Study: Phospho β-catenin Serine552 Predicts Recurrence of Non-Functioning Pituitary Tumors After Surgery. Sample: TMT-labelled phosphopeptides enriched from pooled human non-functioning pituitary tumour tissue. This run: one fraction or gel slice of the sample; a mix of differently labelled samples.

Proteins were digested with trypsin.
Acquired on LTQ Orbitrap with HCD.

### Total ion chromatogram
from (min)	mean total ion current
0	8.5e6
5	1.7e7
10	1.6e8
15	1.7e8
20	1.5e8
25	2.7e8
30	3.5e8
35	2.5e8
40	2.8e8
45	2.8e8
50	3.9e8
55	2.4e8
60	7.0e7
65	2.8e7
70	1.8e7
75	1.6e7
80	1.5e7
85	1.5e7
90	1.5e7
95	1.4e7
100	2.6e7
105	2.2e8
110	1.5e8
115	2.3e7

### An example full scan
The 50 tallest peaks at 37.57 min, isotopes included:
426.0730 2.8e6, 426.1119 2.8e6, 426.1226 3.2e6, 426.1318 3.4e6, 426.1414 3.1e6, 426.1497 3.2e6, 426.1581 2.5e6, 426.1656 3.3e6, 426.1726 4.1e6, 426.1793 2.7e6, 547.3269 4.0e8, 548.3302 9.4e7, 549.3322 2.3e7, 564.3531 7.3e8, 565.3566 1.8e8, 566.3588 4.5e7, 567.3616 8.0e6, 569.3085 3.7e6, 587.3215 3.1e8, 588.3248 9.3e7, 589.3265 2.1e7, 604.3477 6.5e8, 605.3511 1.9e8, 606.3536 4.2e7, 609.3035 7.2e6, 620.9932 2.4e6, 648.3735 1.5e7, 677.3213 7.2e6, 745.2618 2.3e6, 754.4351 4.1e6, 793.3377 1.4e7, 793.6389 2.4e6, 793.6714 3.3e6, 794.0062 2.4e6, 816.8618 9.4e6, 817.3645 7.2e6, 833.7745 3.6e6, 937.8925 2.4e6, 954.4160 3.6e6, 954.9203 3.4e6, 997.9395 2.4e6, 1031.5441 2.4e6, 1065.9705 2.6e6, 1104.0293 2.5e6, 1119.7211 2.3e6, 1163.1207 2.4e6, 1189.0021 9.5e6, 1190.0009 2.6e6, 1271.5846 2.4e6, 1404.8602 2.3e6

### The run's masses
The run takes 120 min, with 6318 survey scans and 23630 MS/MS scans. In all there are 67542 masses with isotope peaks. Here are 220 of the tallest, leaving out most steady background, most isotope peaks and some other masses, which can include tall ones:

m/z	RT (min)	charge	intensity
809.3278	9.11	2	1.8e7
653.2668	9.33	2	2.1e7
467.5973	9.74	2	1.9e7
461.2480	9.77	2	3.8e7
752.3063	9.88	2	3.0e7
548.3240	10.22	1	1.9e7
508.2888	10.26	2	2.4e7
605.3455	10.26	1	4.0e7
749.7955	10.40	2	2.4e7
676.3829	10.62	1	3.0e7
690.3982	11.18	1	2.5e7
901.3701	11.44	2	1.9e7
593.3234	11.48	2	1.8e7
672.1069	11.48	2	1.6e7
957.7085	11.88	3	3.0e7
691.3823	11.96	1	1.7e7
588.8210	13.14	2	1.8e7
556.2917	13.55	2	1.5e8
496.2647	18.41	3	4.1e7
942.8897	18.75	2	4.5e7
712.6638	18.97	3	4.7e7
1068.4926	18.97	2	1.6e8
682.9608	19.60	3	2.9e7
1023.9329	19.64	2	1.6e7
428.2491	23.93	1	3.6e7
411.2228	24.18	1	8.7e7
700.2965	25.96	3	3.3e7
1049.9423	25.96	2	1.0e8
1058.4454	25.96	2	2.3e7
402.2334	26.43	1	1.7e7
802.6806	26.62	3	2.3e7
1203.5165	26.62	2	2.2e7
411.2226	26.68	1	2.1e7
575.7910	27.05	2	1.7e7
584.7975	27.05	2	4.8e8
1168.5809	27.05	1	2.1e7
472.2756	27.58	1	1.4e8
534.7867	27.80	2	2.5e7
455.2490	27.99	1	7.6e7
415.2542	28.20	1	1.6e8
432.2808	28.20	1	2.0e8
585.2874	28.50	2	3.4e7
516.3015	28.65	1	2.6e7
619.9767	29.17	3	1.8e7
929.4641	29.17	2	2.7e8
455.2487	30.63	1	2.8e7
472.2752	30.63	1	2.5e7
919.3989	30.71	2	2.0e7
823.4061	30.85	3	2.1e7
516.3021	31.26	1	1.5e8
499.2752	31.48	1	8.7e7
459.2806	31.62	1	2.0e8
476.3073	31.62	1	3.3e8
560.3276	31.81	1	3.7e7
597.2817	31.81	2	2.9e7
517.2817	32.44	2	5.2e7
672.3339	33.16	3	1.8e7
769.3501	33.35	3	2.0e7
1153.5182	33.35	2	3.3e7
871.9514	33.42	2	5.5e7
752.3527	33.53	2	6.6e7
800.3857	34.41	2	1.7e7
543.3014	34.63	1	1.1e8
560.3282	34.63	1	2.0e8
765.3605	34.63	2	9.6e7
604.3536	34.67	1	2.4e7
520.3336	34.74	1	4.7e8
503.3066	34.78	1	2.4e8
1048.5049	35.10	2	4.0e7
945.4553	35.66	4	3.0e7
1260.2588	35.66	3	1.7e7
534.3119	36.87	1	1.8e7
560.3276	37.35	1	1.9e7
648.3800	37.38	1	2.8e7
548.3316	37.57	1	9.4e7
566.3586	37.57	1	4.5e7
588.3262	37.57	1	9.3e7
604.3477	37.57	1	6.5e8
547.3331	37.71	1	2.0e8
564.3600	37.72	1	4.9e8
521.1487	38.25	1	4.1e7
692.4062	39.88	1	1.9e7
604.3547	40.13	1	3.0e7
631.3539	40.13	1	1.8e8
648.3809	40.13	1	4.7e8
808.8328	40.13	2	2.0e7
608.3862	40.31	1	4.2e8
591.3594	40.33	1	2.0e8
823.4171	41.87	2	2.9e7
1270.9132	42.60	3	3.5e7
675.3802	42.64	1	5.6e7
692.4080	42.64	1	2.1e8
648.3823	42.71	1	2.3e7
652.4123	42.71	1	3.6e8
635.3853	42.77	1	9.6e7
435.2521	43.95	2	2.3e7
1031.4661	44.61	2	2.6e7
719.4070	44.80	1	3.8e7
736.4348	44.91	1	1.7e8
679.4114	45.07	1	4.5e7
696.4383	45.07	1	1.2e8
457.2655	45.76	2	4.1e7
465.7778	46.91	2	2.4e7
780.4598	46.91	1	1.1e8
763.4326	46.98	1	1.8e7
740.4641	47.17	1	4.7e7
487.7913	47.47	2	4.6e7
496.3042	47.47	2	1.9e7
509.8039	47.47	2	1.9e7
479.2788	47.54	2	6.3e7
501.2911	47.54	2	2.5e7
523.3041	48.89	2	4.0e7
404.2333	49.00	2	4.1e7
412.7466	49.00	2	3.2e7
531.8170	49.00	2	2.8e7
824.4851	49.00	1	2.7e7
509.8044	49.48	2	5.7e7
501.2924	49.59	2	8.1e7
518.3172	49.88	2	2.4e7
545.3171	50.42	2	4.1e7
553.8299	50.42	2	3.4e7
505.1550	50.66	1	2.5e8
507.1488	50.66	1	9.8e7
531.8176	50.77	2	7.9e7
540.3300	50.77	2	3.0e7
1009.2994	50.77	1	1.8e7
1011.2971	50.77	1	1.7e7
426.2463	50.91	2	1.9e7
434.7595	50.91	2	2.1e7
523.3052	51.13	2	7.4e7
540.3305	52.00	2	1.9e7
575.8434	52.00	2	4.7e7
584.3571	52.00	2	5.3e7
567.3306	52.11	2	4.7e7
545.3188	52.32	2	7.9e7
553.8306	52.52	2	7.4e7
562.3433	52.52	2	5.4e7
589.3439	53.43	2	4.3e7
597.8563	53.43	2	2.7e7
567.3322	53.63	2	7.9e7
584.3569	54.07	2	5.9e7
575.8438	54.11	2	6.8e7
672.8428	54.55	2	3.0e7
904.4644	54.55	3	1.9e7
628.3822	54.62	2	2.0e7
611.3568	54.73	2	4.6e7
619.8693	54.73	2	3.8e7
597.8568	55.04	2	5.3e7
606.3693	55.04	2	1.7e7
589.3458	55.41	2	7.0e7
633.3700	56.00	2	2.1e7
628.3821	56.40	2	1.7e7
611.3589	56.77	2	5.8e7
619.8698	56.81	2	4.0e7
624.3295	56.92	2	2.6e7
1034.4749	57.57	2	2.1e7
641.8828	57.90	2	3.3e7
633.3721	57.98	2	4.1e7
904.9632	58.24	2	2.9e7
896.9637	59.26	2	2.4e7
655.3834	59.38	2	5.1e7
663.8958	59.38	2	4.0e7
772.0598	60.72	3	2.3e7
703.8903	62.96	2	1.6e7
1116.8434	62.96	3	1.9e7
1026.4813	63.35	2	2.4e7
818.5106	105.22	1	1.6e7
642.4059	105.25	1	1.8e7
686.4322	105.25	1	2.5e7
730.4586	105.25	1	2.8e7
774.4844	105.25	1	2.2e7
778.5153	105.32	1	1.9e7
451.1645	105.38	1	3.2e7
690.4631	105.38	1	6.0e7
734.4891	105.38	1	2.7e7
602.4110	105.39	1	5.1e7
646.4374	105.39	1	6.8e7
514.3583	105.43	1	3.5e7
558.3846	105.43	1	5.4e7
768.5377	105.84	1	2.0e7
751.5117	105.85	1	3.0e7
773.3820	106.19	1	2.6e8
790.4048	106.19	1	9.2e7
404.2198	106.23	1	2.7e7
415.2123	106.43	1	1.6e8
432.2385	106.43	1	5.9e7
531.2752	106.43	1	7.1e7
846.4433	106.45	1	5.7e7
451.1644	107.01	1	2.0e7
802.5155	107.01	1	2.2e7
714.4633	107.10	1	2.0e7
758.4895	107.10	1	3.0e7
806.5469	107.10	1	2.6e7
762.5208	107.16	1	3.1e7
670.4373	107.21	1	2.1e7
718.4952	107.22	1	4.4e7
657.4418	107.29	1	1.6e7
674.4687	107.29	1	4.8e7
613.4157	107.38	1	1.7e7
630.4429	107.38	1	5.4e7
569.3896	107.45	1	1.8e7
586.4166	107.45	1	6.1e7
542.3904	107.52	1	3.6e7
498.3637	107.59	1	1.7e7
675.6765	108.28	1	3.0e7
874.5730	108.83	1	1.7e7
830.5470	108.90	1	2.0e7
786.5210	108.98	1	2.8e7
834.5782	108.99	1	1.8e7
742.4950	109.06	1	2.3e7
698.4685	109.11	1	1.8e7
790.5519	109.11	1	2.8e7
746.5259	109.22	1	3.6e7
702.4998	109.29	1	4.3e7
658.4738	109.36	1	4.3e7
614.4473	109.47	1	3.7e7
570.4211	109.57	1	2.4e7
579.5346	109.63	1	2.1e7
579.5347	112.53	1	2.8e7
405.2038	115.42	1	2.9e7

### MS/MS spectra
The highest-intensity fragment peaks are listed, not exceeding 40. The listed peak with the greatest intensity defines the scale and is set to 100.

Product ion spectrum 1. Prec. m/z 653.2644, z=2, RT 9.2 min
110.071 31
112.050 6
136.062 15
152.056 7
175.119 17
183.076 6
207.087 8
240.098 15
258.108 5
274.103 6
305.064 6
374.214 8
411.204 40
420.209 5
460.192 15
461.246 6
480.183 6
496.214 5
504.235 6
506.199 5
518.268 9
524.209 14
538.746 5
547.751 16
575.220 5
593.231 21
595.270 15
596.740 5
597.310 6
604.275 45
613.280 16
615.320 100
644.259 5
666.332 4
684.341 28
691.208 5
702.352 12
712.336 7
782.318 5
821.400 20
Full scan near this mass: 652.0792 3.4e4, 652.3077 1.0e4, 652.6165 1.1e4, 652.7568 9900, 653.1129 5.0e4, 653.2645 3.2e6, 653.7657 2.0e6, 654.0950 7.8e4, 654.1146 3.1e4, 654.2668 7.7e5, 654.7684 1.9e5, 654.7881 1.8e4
Peak assignments:
110.071	imm H
175.119	y1
183.076	b2-H2O
240.098	b3-H2O
258.108	b3
274.103	int. SGE
305.064	int. HS[Phospho]
374.214	y4
411.204	y9-H3PO4(2+)
460.192	y9(2+)
461.246	y5
496.214	a5
504.235	y11-H3PO4(2+)
506.199	b5-H2O
518.268	y6
524.209	b5
547.751	y12-H3PO4(2+)
593.231	b6-H3PO4
596.740	y12(2+)
597.310	y7-H2O
604.275	precursor-H3PO4(2+)
615.320	y7
644.259	precursor-H2O(2+)
684.341	y8-H3PO4
691.208	b6
782.318	y8
821.400	y9-H3PO4
Best match: [Acetyl]-ASGEHS[Phospho]PGSGAAR
Posterior probability: 99%
Not ruled out: -

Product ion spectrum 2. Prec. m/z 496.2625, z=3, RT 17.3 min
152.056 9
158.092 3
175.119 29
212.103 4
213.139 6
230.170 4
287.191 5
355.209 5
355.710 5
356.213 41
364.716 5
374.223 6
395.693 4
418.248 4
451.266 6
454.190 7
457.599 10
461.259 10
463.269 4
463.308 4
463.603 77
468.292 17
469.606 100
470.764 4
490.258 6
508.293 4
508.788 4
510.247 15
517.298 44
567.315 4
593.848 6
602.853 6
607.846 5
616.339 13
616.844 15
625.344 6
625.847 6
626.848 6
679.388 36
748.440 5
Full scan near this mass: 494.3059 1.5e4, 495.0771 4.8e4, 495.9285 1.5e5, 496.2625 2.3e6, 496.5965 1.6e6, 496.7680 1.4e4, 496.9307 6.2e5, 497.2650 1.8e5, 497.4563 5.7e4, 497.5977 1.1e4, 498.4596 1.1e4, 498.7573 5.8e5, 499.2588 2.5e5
Peak assignments:
158.092	y1-NH3
175.119	y1
212.103	int. PN
230.170	tag ion
287.191	b1
355.209	int. PTR
355.710	b5-H3PO4(2+)
356.213	b2-H3PO4
395.693	b5-H2O(2+)
418.248	y7(2+)
451.266	y4-NH3
454.190	b2
461.259	b7-H3PO4(2+)
463.603	precursor-H3PO4(3+)
468.292	y4
490.258	precursor-H2O(3+)
508.293	y9-H2O(2+)
508.788	y9-NH3(2+)
510.247	b7(2+)
517.298	y9(2+)
607.846	b10-H3PO4(2+)
679.388	y6
Best match: [TMT6plex]-GS[Phospho]PTRPNPPVR
Posterior probability: 98%
Not ruled out: -

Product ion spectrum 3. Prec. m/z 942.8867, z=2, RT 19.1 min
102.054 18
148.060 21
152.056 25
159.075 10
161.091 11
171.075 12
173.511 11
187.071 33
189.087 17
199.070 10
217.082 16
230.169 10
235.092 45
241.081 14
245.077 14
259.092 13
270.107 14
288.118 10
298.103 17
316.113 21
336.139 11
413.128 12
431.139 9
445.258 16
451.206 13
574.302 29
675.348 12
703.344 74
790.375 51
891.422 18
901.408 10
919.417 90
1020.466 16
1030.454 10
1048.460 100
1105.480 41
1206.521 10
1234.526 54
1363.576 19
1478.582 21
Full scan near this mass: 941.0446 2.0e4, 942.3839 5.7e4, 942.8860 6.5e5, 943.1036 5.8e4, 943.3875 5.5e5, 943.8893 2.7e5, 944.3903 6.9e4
Peak assignments:
102.054	imm E
148.060	y1
159.075	int. EG-CO
161.091	int. TS-CO
171.075	int. TS-H2O
187.071	int. EG
189.087	int. TS
217.082	y2-H2O
230.169	tag ion
235.092	y2
241.081	int. EE-H2O
245.077	int. ED
259.092	int. EE
270.107	int. DAT-H2O
288.118	int. DAT
298.103	int. EEG-H2O
316.113	int. EEG
336.139	y3
431.139	int. GEED
445.258	b2
574.302	b3
675.348	a4
703.344	b4
790.375	b5
891.422	a6
901.408	b6-H2O
919.417	b6
1020.466	a7
1030.454	b7-H2O
1048.460	b7
1105.480	b8
1206.521	a9
1234.526	b9
1363.576	b10
1478.582	b11
Best match: [TMT6plex]-SQEESEEGEEDATSE
Posterior probability: 99%
Not ruled out: -

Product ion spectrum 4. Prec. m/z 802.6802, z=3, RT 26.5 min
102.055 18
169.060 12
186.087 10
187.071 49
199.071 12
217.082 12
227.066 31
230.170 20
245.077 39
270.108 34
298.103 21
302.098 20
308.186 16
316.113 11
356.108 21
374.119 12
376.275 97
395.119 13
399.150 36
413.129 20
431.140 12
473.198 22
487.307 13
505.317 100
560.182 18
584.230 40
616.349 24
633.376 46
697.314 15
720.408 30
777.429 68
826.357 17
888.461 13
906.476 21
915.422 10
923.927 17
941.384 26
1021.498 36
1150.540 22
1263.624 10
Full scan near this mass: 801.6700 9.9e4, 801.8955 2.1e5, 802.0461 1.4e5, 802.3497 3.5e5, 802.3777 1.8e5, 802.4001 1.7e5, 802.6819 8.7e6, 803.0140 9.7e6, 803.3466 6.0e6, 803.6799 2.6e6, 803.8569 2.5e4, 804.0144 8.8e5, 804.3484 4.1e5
Peak assignments:
102.055	a1
169.060	int. EG-H2O
186.087	int. GQ
187.071	int. EG
217.082	a2
227.066	b2-H2O
230.170	tag ion
245.077	b2
270.108	int. PGD
298.103	int. EGE-H2O
302.098	int. DEG
308.186	y3-H2O(2+)
316.113	int. EGE
356.108	b3-H2O
374.119	b3
376.275	y1
399.150	int. EPGD
413.129	b4-H2O
431.140	b4
487.307	y2-H2O
505.317	y2
560.182	b5
584.230	int. PGDEGQ
616.349	y3-NH3
633.376	y3
720.408	y4
777.429	y5
888.461	y6-H2O
906.476	y6
915.422	y15-NH3(2+)
923.927	y15(2+)
1021.498	y7
1150.540	y8
1263.624	y9
Best match: EDEGEPGDEGQLEDEGSQEK[TMT6plex]
Posterior probability: 99%
Not ruled out: -

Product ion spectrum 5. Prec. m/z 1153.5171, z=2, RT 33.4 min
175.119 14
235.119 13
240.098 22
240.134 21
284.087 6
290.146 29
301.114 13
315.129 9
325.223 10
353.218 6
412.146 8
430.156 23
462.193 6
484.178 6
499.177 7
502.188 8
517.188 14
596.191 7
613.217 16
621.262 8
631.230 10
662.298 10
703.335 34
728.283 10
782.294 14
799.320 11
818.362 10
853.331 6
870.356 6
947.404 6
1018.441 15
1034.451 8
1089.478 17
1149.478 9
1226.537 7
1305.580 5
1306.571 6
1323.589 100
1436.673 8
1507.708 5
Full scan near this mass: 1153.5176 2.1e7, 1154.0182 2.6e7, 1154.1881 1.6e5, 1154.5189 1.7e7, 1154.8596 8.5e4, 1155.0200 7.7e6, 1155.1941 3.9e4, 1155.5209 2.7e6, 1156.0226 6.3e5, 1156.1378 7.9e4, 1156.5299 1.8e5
Peak assignments:
175.119	y1
235.119	int. PH
240.098	b2-H2O
240.134	int. PAA
290.146	y2
301.114	int. QGD
315.129	b3
353.218	int. PAAI
412.146	b4-H2O
430.156	b4
462.193	y4
499.177	b5-H2O
517.188	b5
613.217	b6-H2O
621.262	int. PHAAED
631.230	b6
662.298	y12(2+)
703.335	y6
728.283	b7
782.294	b8-NH3
799.320	b8
818.362	y7
853.331	b9-NH3
870.356	b9
947.404	y8
1018.441	y9
1089.478	y10
1226.537	y11
1305.580	y12-H2O
1306.571	y12-NH3
1323.589	y12
1436.673	y13
1507.708	y14
Best match: [Acetyl]-SQGDSNPAAIPHAAEDIQGDDR
Posterior probability: 99%
Not ruled out: -

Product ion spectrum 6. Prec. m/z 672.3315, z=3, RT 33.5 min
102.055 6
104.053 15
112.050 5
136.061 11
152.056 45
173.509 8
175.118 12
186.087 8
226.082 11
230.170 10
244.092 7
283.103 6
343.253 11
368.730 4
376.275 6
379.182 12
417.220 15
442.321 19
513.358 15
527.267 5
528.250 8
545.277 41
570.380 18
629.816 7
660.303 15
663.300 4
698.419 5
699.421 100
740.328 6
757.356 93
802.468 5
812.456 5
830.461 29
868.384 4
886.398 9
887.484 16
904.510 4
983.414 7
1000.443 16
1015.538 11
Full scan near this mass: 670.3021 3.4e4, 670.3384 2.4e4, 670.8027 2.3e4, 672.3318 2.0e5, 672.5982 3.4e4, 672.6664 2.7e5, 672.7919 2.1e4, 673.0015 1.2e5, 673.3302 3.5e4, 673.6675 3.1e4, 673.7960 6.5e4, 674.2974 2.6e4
Peak assignments:
102.055	imm E
104.053	imm M
175.118	y1
186.087	int. GQ
226.082	int. NE-H2O
230.170	tag ion
244.092	int. NE
343.253	b1
379.182	y7(2+)
417.220	y4
442.321	b2
513.358	b3
528.250	y5-NH3
545.277	y5
570.380	b4
660.303	y6
699.421	b5
740.328	y7-NH3
757.356	y7
802.468	a6
812.456	b6-H2O
830.461	b6
868.384	y8-H2O
886.398	y8
887.484	b7
983.414	y9-NH3
1000.443	y9
1015.538	b8
Best match: [TMT6plex]-LVAGEMGQNEPDQGGQR
Posterior probability: 99%
Not ruled out: -

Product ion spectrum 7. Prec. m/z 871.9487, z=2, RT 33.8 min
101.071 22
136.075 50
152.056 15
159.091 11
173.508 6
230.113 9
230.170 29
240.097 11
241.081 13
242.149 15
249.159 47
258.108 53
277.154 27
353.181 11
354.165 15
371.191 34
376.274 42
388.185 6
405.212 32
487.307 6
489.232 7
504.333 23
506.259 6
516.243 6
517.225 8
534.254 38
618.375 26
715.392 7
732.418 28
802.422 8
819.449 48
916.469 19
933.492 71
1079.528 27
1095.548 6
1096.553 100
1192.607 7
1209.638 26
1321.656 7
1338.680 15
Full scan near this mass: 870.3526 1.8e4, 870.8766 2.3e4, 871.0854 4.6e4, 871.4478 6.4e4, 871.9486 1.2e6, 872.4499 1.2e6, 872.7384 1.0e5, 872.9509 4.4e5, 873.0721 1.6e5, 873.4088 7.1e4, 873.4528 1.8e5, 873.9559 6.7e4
Peak assignments:
101.071	imm Q
136.075	imm Y
230.113	int. QE-CO
230.170	tag ion
240.097	int. QE-H2O
242.149	int. LQ
249.159	a2
258.108	int. QE
277.154	b2
353.181	int. LQE-H2O
371.191	int. LQE
376.274	y1
388.185	b3-NH3
405.212	b3
487.307	y2-NH3
504.333	y2
506.259	a4
516.243	b4-H2O
517.225	b4-NH3
534.254	b4
618.375	y3
715.392	y4-NH3
732.418	y4
802.422	y5-NH3
819.449	y5
916.469	y6-NH3
933.492	y6
1079.528	y7-NH3
1096.553	y7
1192.607	y8-NH3
1209.638	y8
1321.656	y9-NH3
1338.680	y9
Best match: YLQEIYNSNNQK[TMT6plex]
Posterior probability: 99%
Not ruled out: -

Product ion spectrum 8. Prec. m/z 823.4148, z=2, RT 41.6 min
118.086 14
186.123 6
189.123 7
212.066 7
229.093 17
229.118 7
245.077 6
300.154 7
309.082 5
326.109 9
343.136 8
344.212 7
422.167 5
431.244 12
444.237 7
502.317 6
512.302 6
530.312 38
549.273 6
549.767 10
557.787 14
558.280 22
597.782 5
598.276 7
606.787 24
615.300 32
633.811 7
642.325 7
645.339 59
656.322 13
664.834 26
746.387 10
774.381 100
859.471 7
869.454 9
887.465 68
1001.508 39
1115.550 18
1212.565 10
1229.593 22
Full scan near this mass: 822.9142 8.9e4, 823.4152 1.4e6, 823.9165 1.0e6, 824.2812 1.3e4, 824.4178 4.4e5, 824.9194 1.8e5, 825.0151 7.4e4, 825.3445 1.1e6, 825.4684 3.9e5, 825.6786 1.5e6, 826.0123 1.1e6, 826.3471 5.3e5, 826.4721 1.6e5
Peak assignments:
118.086	y1
189.123	y2
229.093	int. NN
229.118	int. VE
245.077	int. DE
300.154	y3-H2O
343.136	int. NNN
344.212	b1
431.244	b2
502.317	a3
512.302	b3-H2O
530.312	b3
645.339	b4
746.387	a5
774.381	b5
859.471	a6
869.454	b6-H2O
887.465	b6
1001.508	b7
1115.550	b8
1212.565	b9-NH3
1229.593	b9
Best match: [TMT6plex]-NSVDELNNNVEAV
Posterior probability: 99%
Not ruled out: -

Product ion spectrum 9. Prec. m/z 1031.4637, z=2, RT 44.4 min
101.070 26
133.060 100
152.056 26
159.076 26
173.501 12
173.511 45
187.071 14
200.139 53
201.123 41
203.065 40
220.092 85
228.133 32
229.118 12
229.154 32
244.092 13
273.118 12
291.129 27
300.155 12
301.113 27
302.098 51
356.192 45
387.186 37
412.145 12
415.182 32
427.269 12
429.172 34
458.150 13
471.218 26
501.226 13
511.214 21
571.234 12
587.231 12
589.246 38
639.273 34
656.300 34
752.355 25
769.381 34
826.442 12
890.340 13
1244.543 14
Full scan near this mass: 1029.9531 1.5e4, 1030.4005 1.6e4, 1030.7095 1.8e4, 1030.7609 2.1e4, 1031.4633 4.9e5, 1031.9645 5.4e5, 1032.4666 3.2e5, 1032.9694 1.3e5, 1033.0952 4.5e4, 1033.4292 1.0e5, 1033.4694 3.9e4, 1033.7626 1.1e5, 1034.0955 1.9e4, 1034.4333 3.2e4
Peak assignments:
101.070	imm Q
133.060	y1
159.076	int. TG
187.071	int. GE
200.139	a2
201.123	int. IS
203.065	y2-NH3
220.092	y2
228.133	b2
229.118	int. DL
244.092	int. QD
273.118	y3-H2O
291.129	y3
300.155	int. LGE
301.113	int. QDG
302.098	int. GED
356.192	b3
387.186	y4-NH3
415.182	int. DLGE
429.172	int. QDGQ
471.218	b4
501.226	y5-H2O
511.214	b5-NH3
639.273	b6-NH3
656.300	b6
752.355	b7-NH3
769.381	b7
1244.543	b12
Best match: NLQDGQISDTGDLGEDIASN
Posterior probability: 90%
Not ruled out: -

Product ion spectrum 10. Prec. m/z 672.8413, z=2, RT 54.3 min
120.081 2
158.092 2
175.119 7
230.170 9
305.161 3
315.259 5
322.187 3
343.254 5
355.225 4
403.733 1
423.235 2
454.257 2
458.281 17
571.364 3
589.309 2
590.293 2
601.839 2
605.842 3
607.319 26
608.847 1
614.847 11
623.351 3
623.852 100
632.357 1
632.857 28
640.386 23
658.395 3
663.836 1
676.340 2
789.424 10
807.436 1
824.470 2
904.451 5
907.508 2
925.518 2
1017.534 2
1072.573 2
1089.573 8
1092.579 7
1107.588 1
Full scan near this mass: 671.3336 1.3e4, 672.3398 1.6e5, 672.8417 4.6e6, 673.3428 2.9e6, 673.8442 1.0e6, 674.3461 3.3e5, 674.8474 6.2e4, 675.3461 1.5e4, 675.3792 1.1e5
Peak assignments:
120.081	imm F
158.092	y1-NH3
175.119	y1
230.170	tag ion
305.161	y2-NH3
315.259	a1
322.187	y2
343.254	b1
423.235	y3
458.281	b2
571.364	b3
589.309	y5-H2O
590.293	y5-NH3
607.319	y5
623.852	precursor-H3PO4(2+)
640.386	b4-H3PO4
663.836	precursor-H2O(2+)
676.340	y6-H3PO4
789.424	y7-H3PO4
824.470	b6-H3PO4
925.518	b7-H3PO4
Best match: [TMT6plex]-IDIS[Phospho]PSTFR
Posterior probability: 99%
Not ruled out: -

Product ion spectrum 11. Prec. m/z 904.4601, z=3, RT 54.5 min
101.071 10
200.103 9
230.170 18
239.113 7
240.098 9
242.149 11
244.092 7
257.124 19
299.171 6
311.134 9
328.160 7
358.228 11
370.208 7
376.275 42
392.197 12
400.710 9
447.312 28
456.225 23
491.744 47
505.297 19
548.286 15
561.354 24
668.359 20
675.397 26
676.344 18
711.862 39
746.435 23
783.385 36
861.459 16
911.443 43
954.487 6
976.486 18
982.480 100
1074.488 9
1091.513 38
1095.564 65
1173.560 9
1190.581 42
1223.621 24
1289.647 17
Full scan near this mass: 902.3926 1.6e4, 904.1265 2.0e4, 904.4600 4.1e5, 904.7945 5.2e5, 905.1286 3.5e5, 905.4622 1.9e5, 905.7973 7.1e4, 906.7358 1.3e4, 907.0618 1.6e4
Peak assignments:
101.071	imm Q
200.103	int. QA
230.170	tag ion
242.149	int. LQ
244.092	int. DQ
257.124	int. QQ
299.171	int. QAV
328.160	int. QQA
358.228	b1
370.208	int. LQQ
376.275	y1
447.312	y2
505.297	b2
561.354	y3
668.359	b3
675.397	y4
746.435	y5
783.385	b4
861.459	y6
911.443	b5
954.487	a6
976.486	y7
982.480	b6
1074.488	y8-NH3
1091.513	y8
1095.564	b7
1173.560	y9-NH3
1190.581	y9
1223.621	b8
1289.647	y10
Best match: [TMT6plex]-QFYDQALQQAVVDDDANNAK[TMT6plex]
Posterior probability: 99%
Not ruled out: -

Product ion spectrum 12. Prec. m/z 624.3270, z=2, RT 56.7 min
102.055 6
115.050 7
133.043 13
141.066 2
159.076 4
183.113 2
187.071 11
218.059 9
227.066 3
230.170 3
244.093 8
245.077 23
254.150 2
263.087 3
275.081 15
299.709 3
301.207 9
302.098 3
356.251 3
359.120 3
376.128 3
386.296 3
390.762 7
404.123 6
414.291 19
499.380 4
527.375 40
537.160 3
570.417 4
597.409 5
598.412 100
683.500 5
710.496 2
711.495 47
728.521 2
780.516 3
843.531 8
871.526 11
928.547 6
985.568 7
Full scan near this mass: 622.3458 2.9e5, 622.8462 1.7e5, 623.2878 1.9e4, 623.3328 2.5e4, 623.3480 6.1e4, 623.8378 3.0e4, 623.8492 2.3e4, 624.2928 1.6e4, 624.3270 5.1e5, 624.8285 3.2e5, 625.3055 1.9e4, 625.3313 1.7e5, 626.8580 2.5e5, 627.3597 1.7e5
Peak assignments:
102.055	imm E
115.050	int. GG
133.043	imm C(cam)
159.076	int. GE-CO
187.071	int. GE
218.059	int. C[Carbamidomethyl]G
230.170	tag ion
244.093	int. GGE
245.077	y2-H2O
263.087	y2
275.081	int. C[Carbamidomethyl]GG
301.207	b1
302.098	y3-H2O
359.120	y4-H2O
386.296	a2
404.123	int. C[Carbamidomethyl]GGE
414.291	b2
499.380	a3
527.375	b3
537.160	y5
570.417	a4
598.412	b4
683.500	a5
711.495	b5
843.531	a6
871.526	b6
928.547	b7
985.568	b8
Best match: [TMT6plex]-ALLALC[Carbamidomethyl]GGED
Posterior probability: 99%
Not ruled out: -

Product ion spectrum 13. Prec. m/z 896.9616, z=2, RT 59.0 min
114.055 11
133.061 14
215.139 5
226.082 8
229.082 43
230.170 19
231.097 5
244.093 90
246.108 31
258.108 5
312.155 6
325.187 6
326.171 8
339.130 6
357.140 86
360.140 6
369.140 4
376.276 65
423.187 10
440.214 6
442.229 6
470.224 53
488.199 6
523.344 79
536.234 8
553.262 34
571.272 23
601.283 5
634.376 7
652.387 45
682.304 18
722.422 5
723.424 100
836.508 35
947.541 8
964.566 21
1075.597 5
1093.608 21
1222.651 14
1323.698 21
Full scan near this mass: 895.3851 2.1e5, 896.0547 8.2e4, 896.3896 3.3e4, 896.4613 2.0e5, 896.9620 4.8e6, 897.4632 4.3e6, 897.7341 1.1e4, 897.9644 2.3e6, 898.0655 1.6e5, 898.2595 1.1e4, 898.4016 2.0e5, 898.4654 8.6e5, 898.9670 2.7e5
Peak assignments:
114.055	b1
215.139	int. LT
229.082	b2
230.170	tag ion
231.097	int. TE
244.093	int. DQ
258.108	int. EQ
339.130	b3-H2O
357.140	b3
360.140	int. TEE
376.276	y1
442.229	a4
470.224	b4
488.199	int. TEEQ
523.344	y2
553.262	b5-H2O
571.272	b5
634.376	y3-H2O
652.387	y3
682.304	b6-H2O
723.424	y4
836.508	y5
947.541	y6-NH3
964.566	y6
1075.597	y7-H2O
1093.608	y7
1222.651	y8
1323.698	y9
Best match: [Acetyl]-ADQLTEEQIAEFK[TMT6plex]
Posterior probability: 99%
Not ruled out: -

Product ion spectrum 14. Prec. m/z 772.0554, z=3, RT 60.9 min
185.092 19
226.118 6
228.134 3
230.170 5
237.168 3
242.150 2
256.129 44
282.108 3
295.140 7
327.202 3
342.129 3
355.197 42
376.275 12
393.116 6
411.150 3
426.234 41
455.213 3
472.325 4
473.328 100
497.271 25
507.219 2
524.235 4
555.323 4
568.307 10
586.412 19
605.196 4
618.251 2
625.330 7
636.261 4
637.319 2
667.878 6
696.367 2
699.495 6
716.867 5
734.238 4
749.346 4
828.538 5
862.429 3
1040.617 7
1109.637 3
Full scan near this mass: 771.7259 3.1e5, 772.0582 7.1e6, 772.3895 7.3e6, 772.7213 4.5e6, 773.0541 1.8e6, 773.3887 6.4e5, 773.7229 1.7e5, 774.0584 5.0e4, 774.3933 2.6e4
Peak assignments:
185.092	b2
226.118	int. PQ
228.134	a3
230.170	tag ion
237.168	y2(2+)
242.150	int. AAV
256.129	b3
327.202	a4
342.129	int. PDE
355.197	b4
376.275	y1
393.116	int. PQS[Phospho]
426.234	b5
455.213	int. PDEL
473.328	y2
497.271	b6
555.323	y8-H3PO4(2+)
568.307	b7
586.412	y3
605.196	int. PQS[Phospho]PD
625.330	b8
667.878	y10-H3PO4(2+)
696.367	b9
699.495	y4
716.867	y10(2+)
734.238	int. PQS[Phospho]PDE
828.538	y5
1040.617	y7
1109.637	y8-H3PO4
Best match: [Acetyl]-AAAVAAAGAGEPQS[Phospho]PDELLPK[TMT6plex]
Posterior probability: 99%
Not ruled out: -

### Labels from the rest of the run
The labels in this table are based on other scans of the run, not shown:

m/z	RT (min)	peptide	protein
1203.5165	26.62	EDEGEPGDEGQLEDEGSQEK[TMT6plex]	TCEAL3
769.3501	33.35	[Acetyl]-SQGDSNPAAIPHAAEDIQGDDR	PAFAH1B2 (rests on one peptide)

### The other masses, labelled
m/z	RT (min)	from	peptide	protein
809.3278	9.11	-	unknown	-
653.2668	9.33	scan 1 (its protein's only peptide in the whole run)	[Acetyl]-ASGEHS[Phospho]PGSGAAR	RNPEP (rests on one peptide)
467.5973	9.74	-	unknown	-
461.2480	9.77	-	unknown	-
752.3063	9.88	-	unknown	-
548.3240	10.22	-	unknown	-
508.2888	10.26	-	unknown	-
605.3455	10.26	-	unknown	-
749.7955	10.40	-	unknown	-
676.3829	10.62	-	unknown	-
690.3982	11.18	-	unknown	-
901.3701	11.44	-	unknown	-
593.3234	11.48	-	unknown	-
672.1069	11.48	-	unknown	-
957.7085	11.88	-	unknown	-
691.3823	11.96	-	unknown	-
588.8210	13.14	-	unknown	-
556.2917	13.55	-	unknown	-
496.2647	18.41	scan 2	[TMT6plex]-GS[Phospho]PTRPNPPVR	DPYSL3
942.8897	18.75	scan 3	[TMT6plex]-SQEESEEGEEDATSE	CHGB
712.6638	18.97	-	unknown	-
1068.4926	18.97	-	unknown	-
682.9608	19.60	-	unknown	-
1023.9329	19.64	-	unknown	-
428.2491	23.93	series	likely a PEG-type polymer or detergent, in a series with steps of C2H4O	-
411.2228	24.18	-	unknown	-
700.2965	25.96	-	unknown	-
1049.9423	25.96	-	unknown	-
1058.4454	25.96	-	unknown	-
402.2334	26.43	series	likely a PEG-type polymer or detergent, in a series with steps of C2H4O	-
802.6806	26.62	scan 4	EDEGEPGDEGQLEDEGSQEK[TMT6plex]	TCEAL3
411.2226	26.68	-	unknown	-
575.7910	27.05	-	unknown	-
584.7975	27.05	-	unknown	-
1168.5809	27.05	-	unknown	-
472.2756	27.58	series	likely a PEG-type polymer or detergent, in a series with steps of C2H4O	-
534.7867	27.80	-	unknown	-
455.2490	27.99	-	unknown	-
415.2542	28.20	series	likely a PEG-type polymer or detergent, in a series with steps of C2H4O	-
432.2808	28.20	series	likely a PEG-type polymer or detergent, in a series with steps of C2H4O	-
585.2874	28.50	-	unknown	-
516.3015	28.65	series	likely a PEG-type polymer or detergent, in a series with steps of C2H4O	-
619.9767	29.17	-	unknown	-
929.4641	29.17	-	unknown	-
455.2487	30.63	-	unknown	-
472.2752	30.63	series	likely a PEG-type polymer or detergent, in a series with steps of C2H4O	-
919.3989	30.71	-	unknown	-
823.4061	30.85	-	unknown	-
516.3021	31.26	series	likely a PEG-type polymer or detergent, in a series with steps of C2H4O	-
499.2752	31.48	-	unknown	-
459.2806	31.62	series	likely a PEG-type polymer or detergent, in a series with steps of C2H4O	-
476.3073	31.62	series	likely a PEG-type polymer or detergent, in a series with steps of C2H4O	-
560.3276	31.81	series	likely a PEG-type polymer or detergent, in a series with steps of C2H4O	-
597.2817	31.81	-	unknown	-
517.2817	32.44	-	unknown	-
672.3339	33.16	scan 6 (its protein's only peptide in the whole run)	[TMT6plex]-LVAGEMGQNEPDQGGQR	HSD17B10 (rests on one peptide)
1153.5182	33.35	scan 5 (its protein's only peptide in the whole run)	[Acetyl]-SQGDSNPAAIPHAAEDIQGDDR	PAFAH1B2 (rests on one peptide)
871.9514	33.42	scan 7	YLQEIYNSNNQK[TMT6plex]	FGG
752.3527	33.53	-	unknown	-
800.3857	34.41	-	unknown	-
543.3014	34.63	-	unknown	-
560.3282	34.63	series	likely a PEG-type polymer or detergent, in a series with steps of C2H4O	-
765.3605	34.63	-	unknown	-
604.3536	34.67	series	likely a PEG-type polymer or detergent, in a series with steps of C2H4O	-
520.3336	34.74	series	likely a PEG-type polymer or detergent, in a series with steps of C2H4O	-
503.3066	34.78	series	likely a PEG-type polymer or detergent, in a series with steps of C2H4O	-
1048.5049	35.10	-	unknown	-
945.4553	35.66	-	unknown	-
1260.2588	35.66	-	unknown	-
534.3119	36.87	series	likely a PEG-type polymer or detergent, in a series with steps of C2H4O	-
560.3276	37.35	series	likely a PEG-type polymer or detergent, in a series with steps of C2H4O	-
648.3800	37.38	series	likely a PEG-type polymer or detergent, in a series with steps of C2H4O	-
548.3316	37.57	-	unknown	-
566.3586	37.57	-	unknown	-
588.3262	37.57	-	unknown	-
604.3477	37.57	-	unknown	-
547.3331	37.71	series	likely a PEG-type polymer or detergent, in a series with steps of C2H4O	-
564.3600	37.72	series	likely a PEG-type polymer or detergent, in a series with steps of C2H4O	-
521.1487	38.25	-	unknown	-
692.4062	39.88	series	likely a PEG-type polymer or detergent, in a series with steps of C2H4O	-
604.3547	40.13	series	likely a PEG-type polymer or detergent, in a series with steps of C2H4O	-
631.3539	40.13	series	likely a PEG-type polymer or detergent, in a series with steps of C2H4O	-
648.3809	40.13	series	likely a PEG-type polymer or detergent, in a series with steps of C2H4O	-
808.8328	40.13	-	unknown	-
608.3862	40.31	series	likely a PEG-type polymer or detergent, in a series with steps of C2H4O	-
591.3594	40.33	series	likely a PEG-type polymer or detergent, in a series with steps of C2H4O	-
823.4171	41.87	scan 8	[TMT6plex]-NSVDELNNNVEAV	FGB
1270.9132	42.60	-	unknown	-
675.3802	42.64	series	likely a PEG-type polymer or detergent, in a series with steps of C2H4O	-
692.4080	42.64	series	likely a PEG-type polymer or detergent, in a series with steps of C2H4O	-
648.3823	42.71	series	likely a PEG-type polymer or detergent, in a series with steps of C2H4O	-
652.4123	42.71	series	likely a PEG-type polymer or detergent, in a series with steps of C2H4O	-
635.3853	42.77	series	likely a PEG-type polymer or detergent, in a series with steps of C2H4O	-
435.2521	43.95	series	likely a PEG-type polymer or detergent, in a series with steps of C2H4O	-
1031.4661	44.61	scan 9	NLQDGQISDTGDLGEDIASN	KIF21A
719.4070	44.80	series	likely a PEG-type polymer or detergent, in a series with steps of C2H4O	-
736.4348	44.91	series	likely a PEG-type polymer or detergent, in a series with steps of C2H4O	-
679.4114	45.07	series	likely a PEG-type polymer or detergent, in a series with steps of C2H4O	-
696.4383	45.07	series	likely a PEG-type polymer or detergent, in a series with steps of C2H4O	-
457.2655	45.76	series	likely a PEG-type polymer or detergent, in a series with steps of C2H4O	-
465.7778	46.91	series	likely a PEG-type polymer or detergent, in a series with steps of C2H4O	-
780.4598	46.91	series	likely a PEG-type polymer or detergent, in a series with steps of C2H4O	-
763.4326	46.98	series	likely a PEG-type polymer or detergent, in a series with steps of C2H4O	-
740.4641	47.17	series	likely a PEG-type polymer or detergent, in a series with steps of C2H4O	-
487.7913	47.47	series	likely a PEG-type polymer or detergent, in a series with steps of C2H4O	-
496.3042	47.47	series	likely a PEG-type polymer or detergent, in a series with steps of C2H4O	-
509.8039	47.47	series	likely a PEG-type polymer or detergent, in a series with steps of C2H4O	-
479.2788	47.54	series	likely a PEG-type polymer or detergent, in a series with steps of C2H4O	-
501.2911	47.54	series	likely a PEG-type polymer or detergent, in a series with steps of C2H4O	-
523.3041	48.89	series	likely a PEG-type polymer or detergent, in a series with steps of C2H4O	-
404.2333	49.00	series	likely a PEG-type polymer or detergent, in a series with steps of C2H4O	-
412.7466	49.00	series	likely a PEG-type polymer or detergent, in a series with steps of C2H4O	-
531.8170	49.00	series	likely a PEG-type polymer or detergent, in a series with steps of C2H4O	-
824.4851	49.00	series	likely a PEG-type polymer or detergent, in a series with steps of C2H4O	-
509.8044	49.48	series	likely a PEG-type polymer or detergent, in a series with steps of C2H4O	-
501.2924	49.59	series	likely a PEG-type polymer or detergent, in a series with steps of C2H4O	-
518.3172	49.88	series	likely a PEG-type polymer or detergent, in a series with steps of C2H4O	-
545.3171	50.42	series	likely a PEG-type polymer or detergent, in a series with steps of C2H4O	-
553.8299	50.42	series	likely a PEG-type polymer or detergent, in a series with steps of C2H4O	-
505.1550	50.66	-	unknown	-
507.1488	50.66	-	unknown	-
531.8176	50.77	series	likely a PEG-type polymer or detergent, in a series with steps of C2H4O	-
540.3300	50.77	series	likely a PEG-type polymer or detergent, in a series with steps of C2H4O	-
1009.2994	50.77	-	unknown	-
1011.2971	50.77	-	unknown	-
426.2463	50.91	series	likely a PEG-type polymer or detergent, in a series with steps of C2H4O	-
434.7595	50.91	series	likely a PEG-type polymer or detergent, in a series with steps of C2H4O	-
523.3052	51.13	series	likely a PEG-type polymer or detergent, in a series with steps of C2H4O	-
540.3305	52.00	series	likely a PEG-type polymer or detergent, in a series with steps of C2H4O	-
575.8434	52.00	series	likely a PEG-type polymer or detergent, in a series with steps of C2H4O	-
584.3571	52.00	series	likely a PEG-type polymer or detergent, in a series with steps of C2H4O	-
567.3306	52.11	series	likely a PEG-type polymer or detergent, in a series with steps of C2H4O	-
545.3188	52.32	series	likely a PEG-type polymer or detergent, in a series with steps of C2H4O	-
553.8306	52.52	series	likely a PEG-type polymer or detergent, in a series with steps of C2H4O	-
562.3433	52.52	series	likely a PEG-type polymer or detergent, in a series with steps of C2H4O	-
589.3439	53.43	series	likely a PEG-type polymer or detergent, in a series with steps of C2H4O	-
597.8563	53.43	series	likely a PEG-type polymer or detergent, in a series with steps of C2H4O	-
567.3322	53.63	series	likely a PEG-type polymer or detergent, in a series with steps of C2H4O	-
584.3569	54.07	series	likely a PEG-type polymer or detergent, in a series with steps of C2H4O	-
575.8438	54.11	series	likely a PEG-type polymer or detergent, in a series with steps of C2H4O	-
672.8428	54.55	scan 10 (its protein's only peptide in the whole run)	[TMT6plex]-IDIS[Phospho]PSTFR	THRAP3 (rests on one peptide)
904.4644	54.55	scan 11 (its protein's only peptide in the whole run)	[TMT6plex]-QFYDQALQQAVVDDDANNAK[TMT6plex]	CD81 (rests on one peptide)
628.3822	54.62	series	likely a PEG-type polymer or detergent, in a series with steps of C2H4O	-
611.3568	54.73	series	likely a PEG-type polymer or detergent, in a series with steps of C2H4O	-
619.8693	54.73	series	likely a PEG-type polymer or detergent, in a series with steps of C2H4O	-
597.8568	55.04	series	likely a PEG-type polymer or detergent, in a series with steps of C2H4O	-
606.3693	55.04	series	likely a PEG-type polymer or detergent, in a series with steps of C2H4O	-
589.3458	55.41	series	likely a PEG-type polymer or detergent, in a series with steps of C2H4O	-
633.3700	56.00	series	likely a PEG-type polymer or detergent, in a series with steps of C2H4O	-
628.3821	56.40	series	likely a PEG-type polymer or detergent, in a series with steps of C2H4O	-
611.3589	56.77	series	likely a PEG-type polymer or detergent, in a series with steps of C2H4O	-
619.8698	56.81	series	likely a PEG-type polymer or detergent, in a series with steps of C2H4O	-
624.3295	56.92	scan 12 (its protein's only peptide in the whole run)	[TMT6plex]-ALLALC[Carbamidomethyl]GGED	ANXA6 (rests on one peptide)
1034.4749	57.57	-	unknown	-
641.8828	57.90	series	likely a PEG-type polymer or detergent, in a series with steps of C2H4O	-
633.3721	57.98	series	likely a PEG-type polymer or detergent, in a series with steps of C2H4O	-
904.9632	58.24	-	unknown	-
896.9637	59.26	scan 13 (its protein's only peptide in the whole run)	[Acetyl]-ADQLTEEQIAEFK[TMT6plex]	CALM1 (rests on one peptide)
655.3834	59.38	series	likely a PEG-type polymer or detergent, in a series with steps of C2H4O	-
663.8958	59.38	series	likely a PEG-type polymer or detergent, in a series with steps of C2H4O	-
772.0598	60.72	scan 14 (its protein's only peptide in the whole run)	[Acetyl]-AAAVAAAGAGEPQS[Phospho]PDELLPK[TMT6plex]	TOMM22 (rests on one peptide)
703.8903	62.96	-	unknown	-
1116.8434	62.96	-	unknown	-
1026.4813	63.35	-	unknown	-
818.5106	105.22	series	likely a PEG-type polymer or detergent, in a series with steps of C2H4O	-
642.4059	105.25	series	likely a PEG-type polymer or detergent, in a series with steps of C2H4O	-
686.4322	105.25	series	likely a PEG-type polymer or detergent, in a series with steps of C2H4O	-
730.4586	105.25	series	likely a PEG-type polymer or detergent, in a series with steps of C2H4O	-
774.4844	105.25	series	likely a PEG-type polymer or detergent, in a series with steps of C2H4O	-
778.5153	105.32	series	likely a PEG-type polymer or detergent, in a series with steps of C2H4O	-
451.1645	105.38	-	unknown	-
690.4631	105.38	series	likely a PEG-type polymer or detergent, in a series with steps of C2H4O	-
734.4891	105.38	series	likely a PEG-type polymer or detergent, in a series with steps of C2H4O	-
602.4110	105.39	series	likely a PEG-type polymer or detergent, in a series with steps of C2H4O	-
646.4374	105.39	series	likely a PEG-type polymer or detergent, in a series with steps of C2H4O	-
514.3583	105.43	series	likely a PEG-type polymer or detergent, in a series with steps of C2H4O	-
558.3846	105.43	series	likely a PEG-type polymer or detergent, in a series with steps of C2H4O	-
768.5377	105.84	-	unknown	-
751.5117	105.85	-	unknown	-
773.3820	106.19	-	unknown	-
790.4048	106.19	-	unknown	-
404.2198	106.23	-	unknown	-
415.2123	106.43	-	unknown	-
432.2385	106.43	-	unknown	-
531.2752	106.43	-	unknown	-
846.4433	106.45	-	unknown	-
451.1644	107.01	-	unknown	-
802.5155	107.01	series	likely a PEG-type polymer or detergent, in a series with steps of C2H4O	-
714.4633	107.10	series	likely a PEG-type polymer or detergent, in a series with steps of C2H4O	-
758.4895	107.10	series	likely a PEG-type polymer or detergent, in a series with steps of C2H4O	-
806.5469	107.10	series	likely a PEG-type polymer or detergent, in a series with steps of C2H4O	-
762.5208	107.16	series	likely a PEG-type polymer or detergent, in a series with steps of C2H4O	-
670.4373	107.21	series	likely a PEG-type polymer or detergent, in a series with steps of C2H4O	-
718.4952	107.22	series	likely a PEG-type polymer or detergent, in a series with steps of C2H4O	-
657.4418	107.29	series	likely a PEG-type polymer or detergent, in a series with steps of C2H4O	-
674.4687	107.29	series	likely a PEG-type polymer or detergent, in a series with steps of C2H4O	-
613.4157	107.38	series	likely a PEG-type polymer or detergent, in a series with steps of C2H4O	-
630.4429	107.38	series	likely a PEG-type polymer or detergent, in a series with steps of C2H4O	-
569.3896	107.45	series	likely a PEG-type polymer or detergent, in a series with steps of C2H4O	-
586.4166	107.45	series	likely a PEG-type polymer or detergent, in a series with steps of C2H4O	-
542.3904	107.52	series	likely a PEG-type polymer or detergent, in a series with steps of C2H4O	-
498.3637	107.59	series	likely a PEG-type polymer or detergent, in a series with steps of C2H4O	-
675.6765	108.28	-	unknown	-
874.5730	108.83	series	likely a PEG-type polymer or detergent, in a series with steps of C2H4O	-
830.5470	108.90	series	likely a PEG-type polymer or detergent, in a series with steps of C2H4O	-
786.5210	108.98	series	likely a PEG-type polymer or detergent, in a series with steps of C2H4O	-
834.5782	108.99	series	likely a PEG-type polymer or detergent, in a series with steps of C2H4O	-
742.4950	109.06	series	likely a PEG-type polymer or detergent, in a series with steps of C2H4O	-
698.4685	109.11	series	likely a PEG-type polymer or detergent, in a series with steps of C2H4O	-
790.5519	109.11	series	likely a PEG-type polymer or detergent, in a series with steps of C2H4O	-
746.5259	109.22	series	likely a PEG-type polymer or detergent, in a series with steps of C2H4O	-
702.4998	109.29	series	likely a PEG-type polymer or detergent, in a series with steps of C2H4O	-
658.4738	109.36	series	likely a PEG-type polymer or detergent, in a series with steps of C2H4O	-
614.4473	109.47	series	likely a PEG-type polymer or detergent, in a series with steps of C2H4O	-
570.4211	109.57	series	likely a PEG-type polymer or detergent, in a series with steps of C2H4O	-
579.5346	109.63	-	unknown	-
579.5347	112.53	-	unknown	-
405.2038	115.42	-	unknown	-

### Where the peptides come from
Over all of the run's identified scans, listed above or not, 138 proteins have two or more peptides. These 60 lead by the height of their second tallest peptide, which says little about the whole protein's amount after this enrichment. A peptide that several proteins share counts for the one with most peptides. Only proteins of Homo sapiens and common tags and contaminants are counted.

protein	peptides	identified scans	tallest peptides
Transcription elongation factor A protein-like 3 (TCEAL3, Q969E4)	5	20	2.3e7 1.3e7 5.6e5
Secretogranin-1 (CHGB, P05060)	11	63	4.5e7 1.2e7 1.1e7
Fibrinogen beta chain (FGB, P02675)	4	4	2.9e7 8.3e6 1.9e6
Prothymosin alpha (PTMA, P06454)	3	9	1.1e7 5.2e6 8.8e5
Transcription elongation factor A protein-like 5 (TCEAL5, Q5H9L2)	3	6	5.5e6 4.9e6 1.8e5
Albumin (ALB, P02768)	16	22	8.0e6 3.9e6 3.6e6
Serine/arginine repetitive matrix protein 2 (SRRM2, Q9UQ35)	28	39	7.5e6 3.4e6 1.6e6
Dihydropyrimidinase-related protein 3 (DPYSL3, Q14195)	2	20	4.1e7 3.1e6
Serine/arginine repetitive matrix protein 1 (SRRM1, Q8IYB3)	18	22	6.7e6 2.1e6 1.8e6
Heterogeneous nuclear ribonucleoprotein U-like protein 2 (HNRNPUL2, Q1KMD3)	2	3	7.5e6 2.1e6
Vimentin (VIM, P08670)	5	8	4.4e6 2.0e6 1.2e6
Isoform 2 of Retrotransposon-derived protein PEG10 (PEG10, Q86TG7-2) (or a close relative)	2	6	1.6e7 2.0e6
Nuclear ubiquitous casein and cyclin-dependent kinase substrate 1 (NUCKS1, Q9H1E3)	4	14	2.8e7 1.9e6 6.8e5
Large ribosomal subunit protein eL31 (RPL31, P62899)	2	2	2.6e6 1.8e6
Transcriptional regulator protein Pur-beta (PURB, Q96QR8)	3	4	1.9e6 1.7e6 5.9e5
Tubulin beta-4B chain (TUBB4B, P68371) (or a close relative)	2	5	1.1e7 1.4e6
Pro-opiomelanocortin (POMC, P01189)	8	25	1.1e7 1.3e6 1.1e6
Chromogranin-A (CHGA, P10645)	8	25	5.7e6 1.3e6 6.9e5
Fibrinogen gamma chain (FGG, P02679)	3	9	5.5e7 1.2e6 5.8e5
Transcriptional regulator ATRX (ATRX, P46100)	2	3	5.4e6 1.1e6
Immunoglobulin alpha-2 heavy chain (P0DOX2) (or a close relative)	2	2	1.3e6 1.0e6
Catenin delta-1 (CTNND1, O60716)	2	2	1.1e6 9.9e5
Secretogranin-2 (SCG2, P13521)	4	5	2.1e6 9.7e5 2.5e5
Translocation protein SEC62 (SEC62, Q99442)	3	4	4.8e6 9.1e5 6.6e5
Bcl-2-associated transcription factor 1 (BCLAF1, Q9NYF8)	5	8	3.6e6 8.3e5 8.2e5
ProSAAS (PCSK1N, Q9UHG2)	2	6	2.0e6 8.2e5
Serotransferrin (TF, P02787)	7	10	1.2e6 8.1e5 6.0e5
U1 small nuclear ribonucleoprotein 70 kDa (SNRNP70, P08621)	4	12	7.9e6 7.9e5 3.8e5
Heterogeneous nuclear ribonucleoprotein L (HNRNPL, P14866)	2	3	1.1e7 7.7e5
Ubiquitin carboxyl-terminal hydrolase 47 (USP47, Q96K76)	2	6	2.5e6 7.6e5
Serine/arginine-rich splicing factor 6 (SRSF6, Q13247)	2	7	1.0e6 7.5e5
ATP synthase F(1) complex subunit alpha, mitochondrial (ATP5F1A, P25705)	2	2	1.3e6 7.5e5
Haptoglobin (HP, P00738)	3	6	9.3e6 7.3e5 1.1e5
START domain-containing protein 10 (STARD10, Q9Y365)	2	5	2.7e6 7.2e5
Hemoglobin subunit beta (HBB, P68871)	3	3	8.6e5 6.4e5 3.0e5
Complement C4-A (C4A, P0C0L4) (or a close relative)	6	8	6.4e5 5.8e5 2.0e5
ATP-binding cassette sub-family F member 1 (ABCF1, Q8NE71)	2	2	1.1e6 5.7e5
MAP kinase-activating death domain protein (MADD, Q8WXG6)	5	6	1.3e6 5.6e5 2.7e5
Microtubule-associated protein 1B (MAP1B, P46821)	6	17	5.8e6 5.5e5 2.9e5
Neurosecretory protein VGF (VGF, O15240)	3	5	5.5e5 5.4e5 1.1e5
Actin, cytoplasmic 1 (ACTB, P60709) (or a close relative)	2	3	6.5e5 5.3e5
Glutathione S-transferase P (GSTP1, P09211)	2	6	9.2e6 5.1e5
Kinesin-like protein KIF21A (KIF21A, Q7Z4S6)	2	6	2.6e7 5.0e5
Collagen alpha-2(VI) chain (COL6A2, P12110)	2	5	1.7e6 5.0e5
THUMP domain-containing protein 1 (THUMPD1, Q9NXG2)	3	4	1.3e6 5.0e5 2.8e5
Ubiquitin-like modifier-activating enzyme 1 (UBA1, P22314)	3	4	4.1e6 4.9e5 0
14-3-3 protein epsilon (YWHAE, P62258)	3	7	6.8e5 4.5e5 3.0e5
Apolipoprotein A-IV (APOA4, P06727)	2	2	8.4e6 4.5e5
Chromosome alignment-maintaining phosphoprotein 1 (CHAMP1, Q96JM3)	2	4	1.5e6 4.4e5
Apoptotic chromatin condensation inducer in the nucleus (ACIN1, Q9UKV3)	3	4	2.8e6 4.2e5 2.2e5
Antithrombin-III (SERPINC1, P01008)	2	2	2.3e6 4.2e5
SPARC-like protein 1 (SPARCL1, Q14515)	3	10	4.3e5 4.1e5 2.9e5
Small glutamine-rich tetratricopeptide repeat-containing protein alpha (SGTA, O43765)	2	2	3.4e6 4.1e5
Lupus La protein (SSB, P05455)	2	3	1.1e6 3.8e5
Fibrillin-1 (FBN1, P35555)	2	3	2.3e6 3.7e5
Complement factor H (CFH, P08603)	3	3	1.5e6 3.6e5 0
Trafficking protein particle complex subunit 3 (TRAPPC3, O43617)	2	2	5.2e5 3.6e5
Beta-2-syntrophin (SNTB2, Q13425)	2	8	9.9e6 3.5e5
Heat shock protein HSP 90-beta (HSP90AB1, P08238) (or a close relative)	3	4	1.4e7 3.5e5 2.1e5
Methyl-CpG-binding protein 2 (MECP2, P51608)	2	5	1.1e6 3.4e5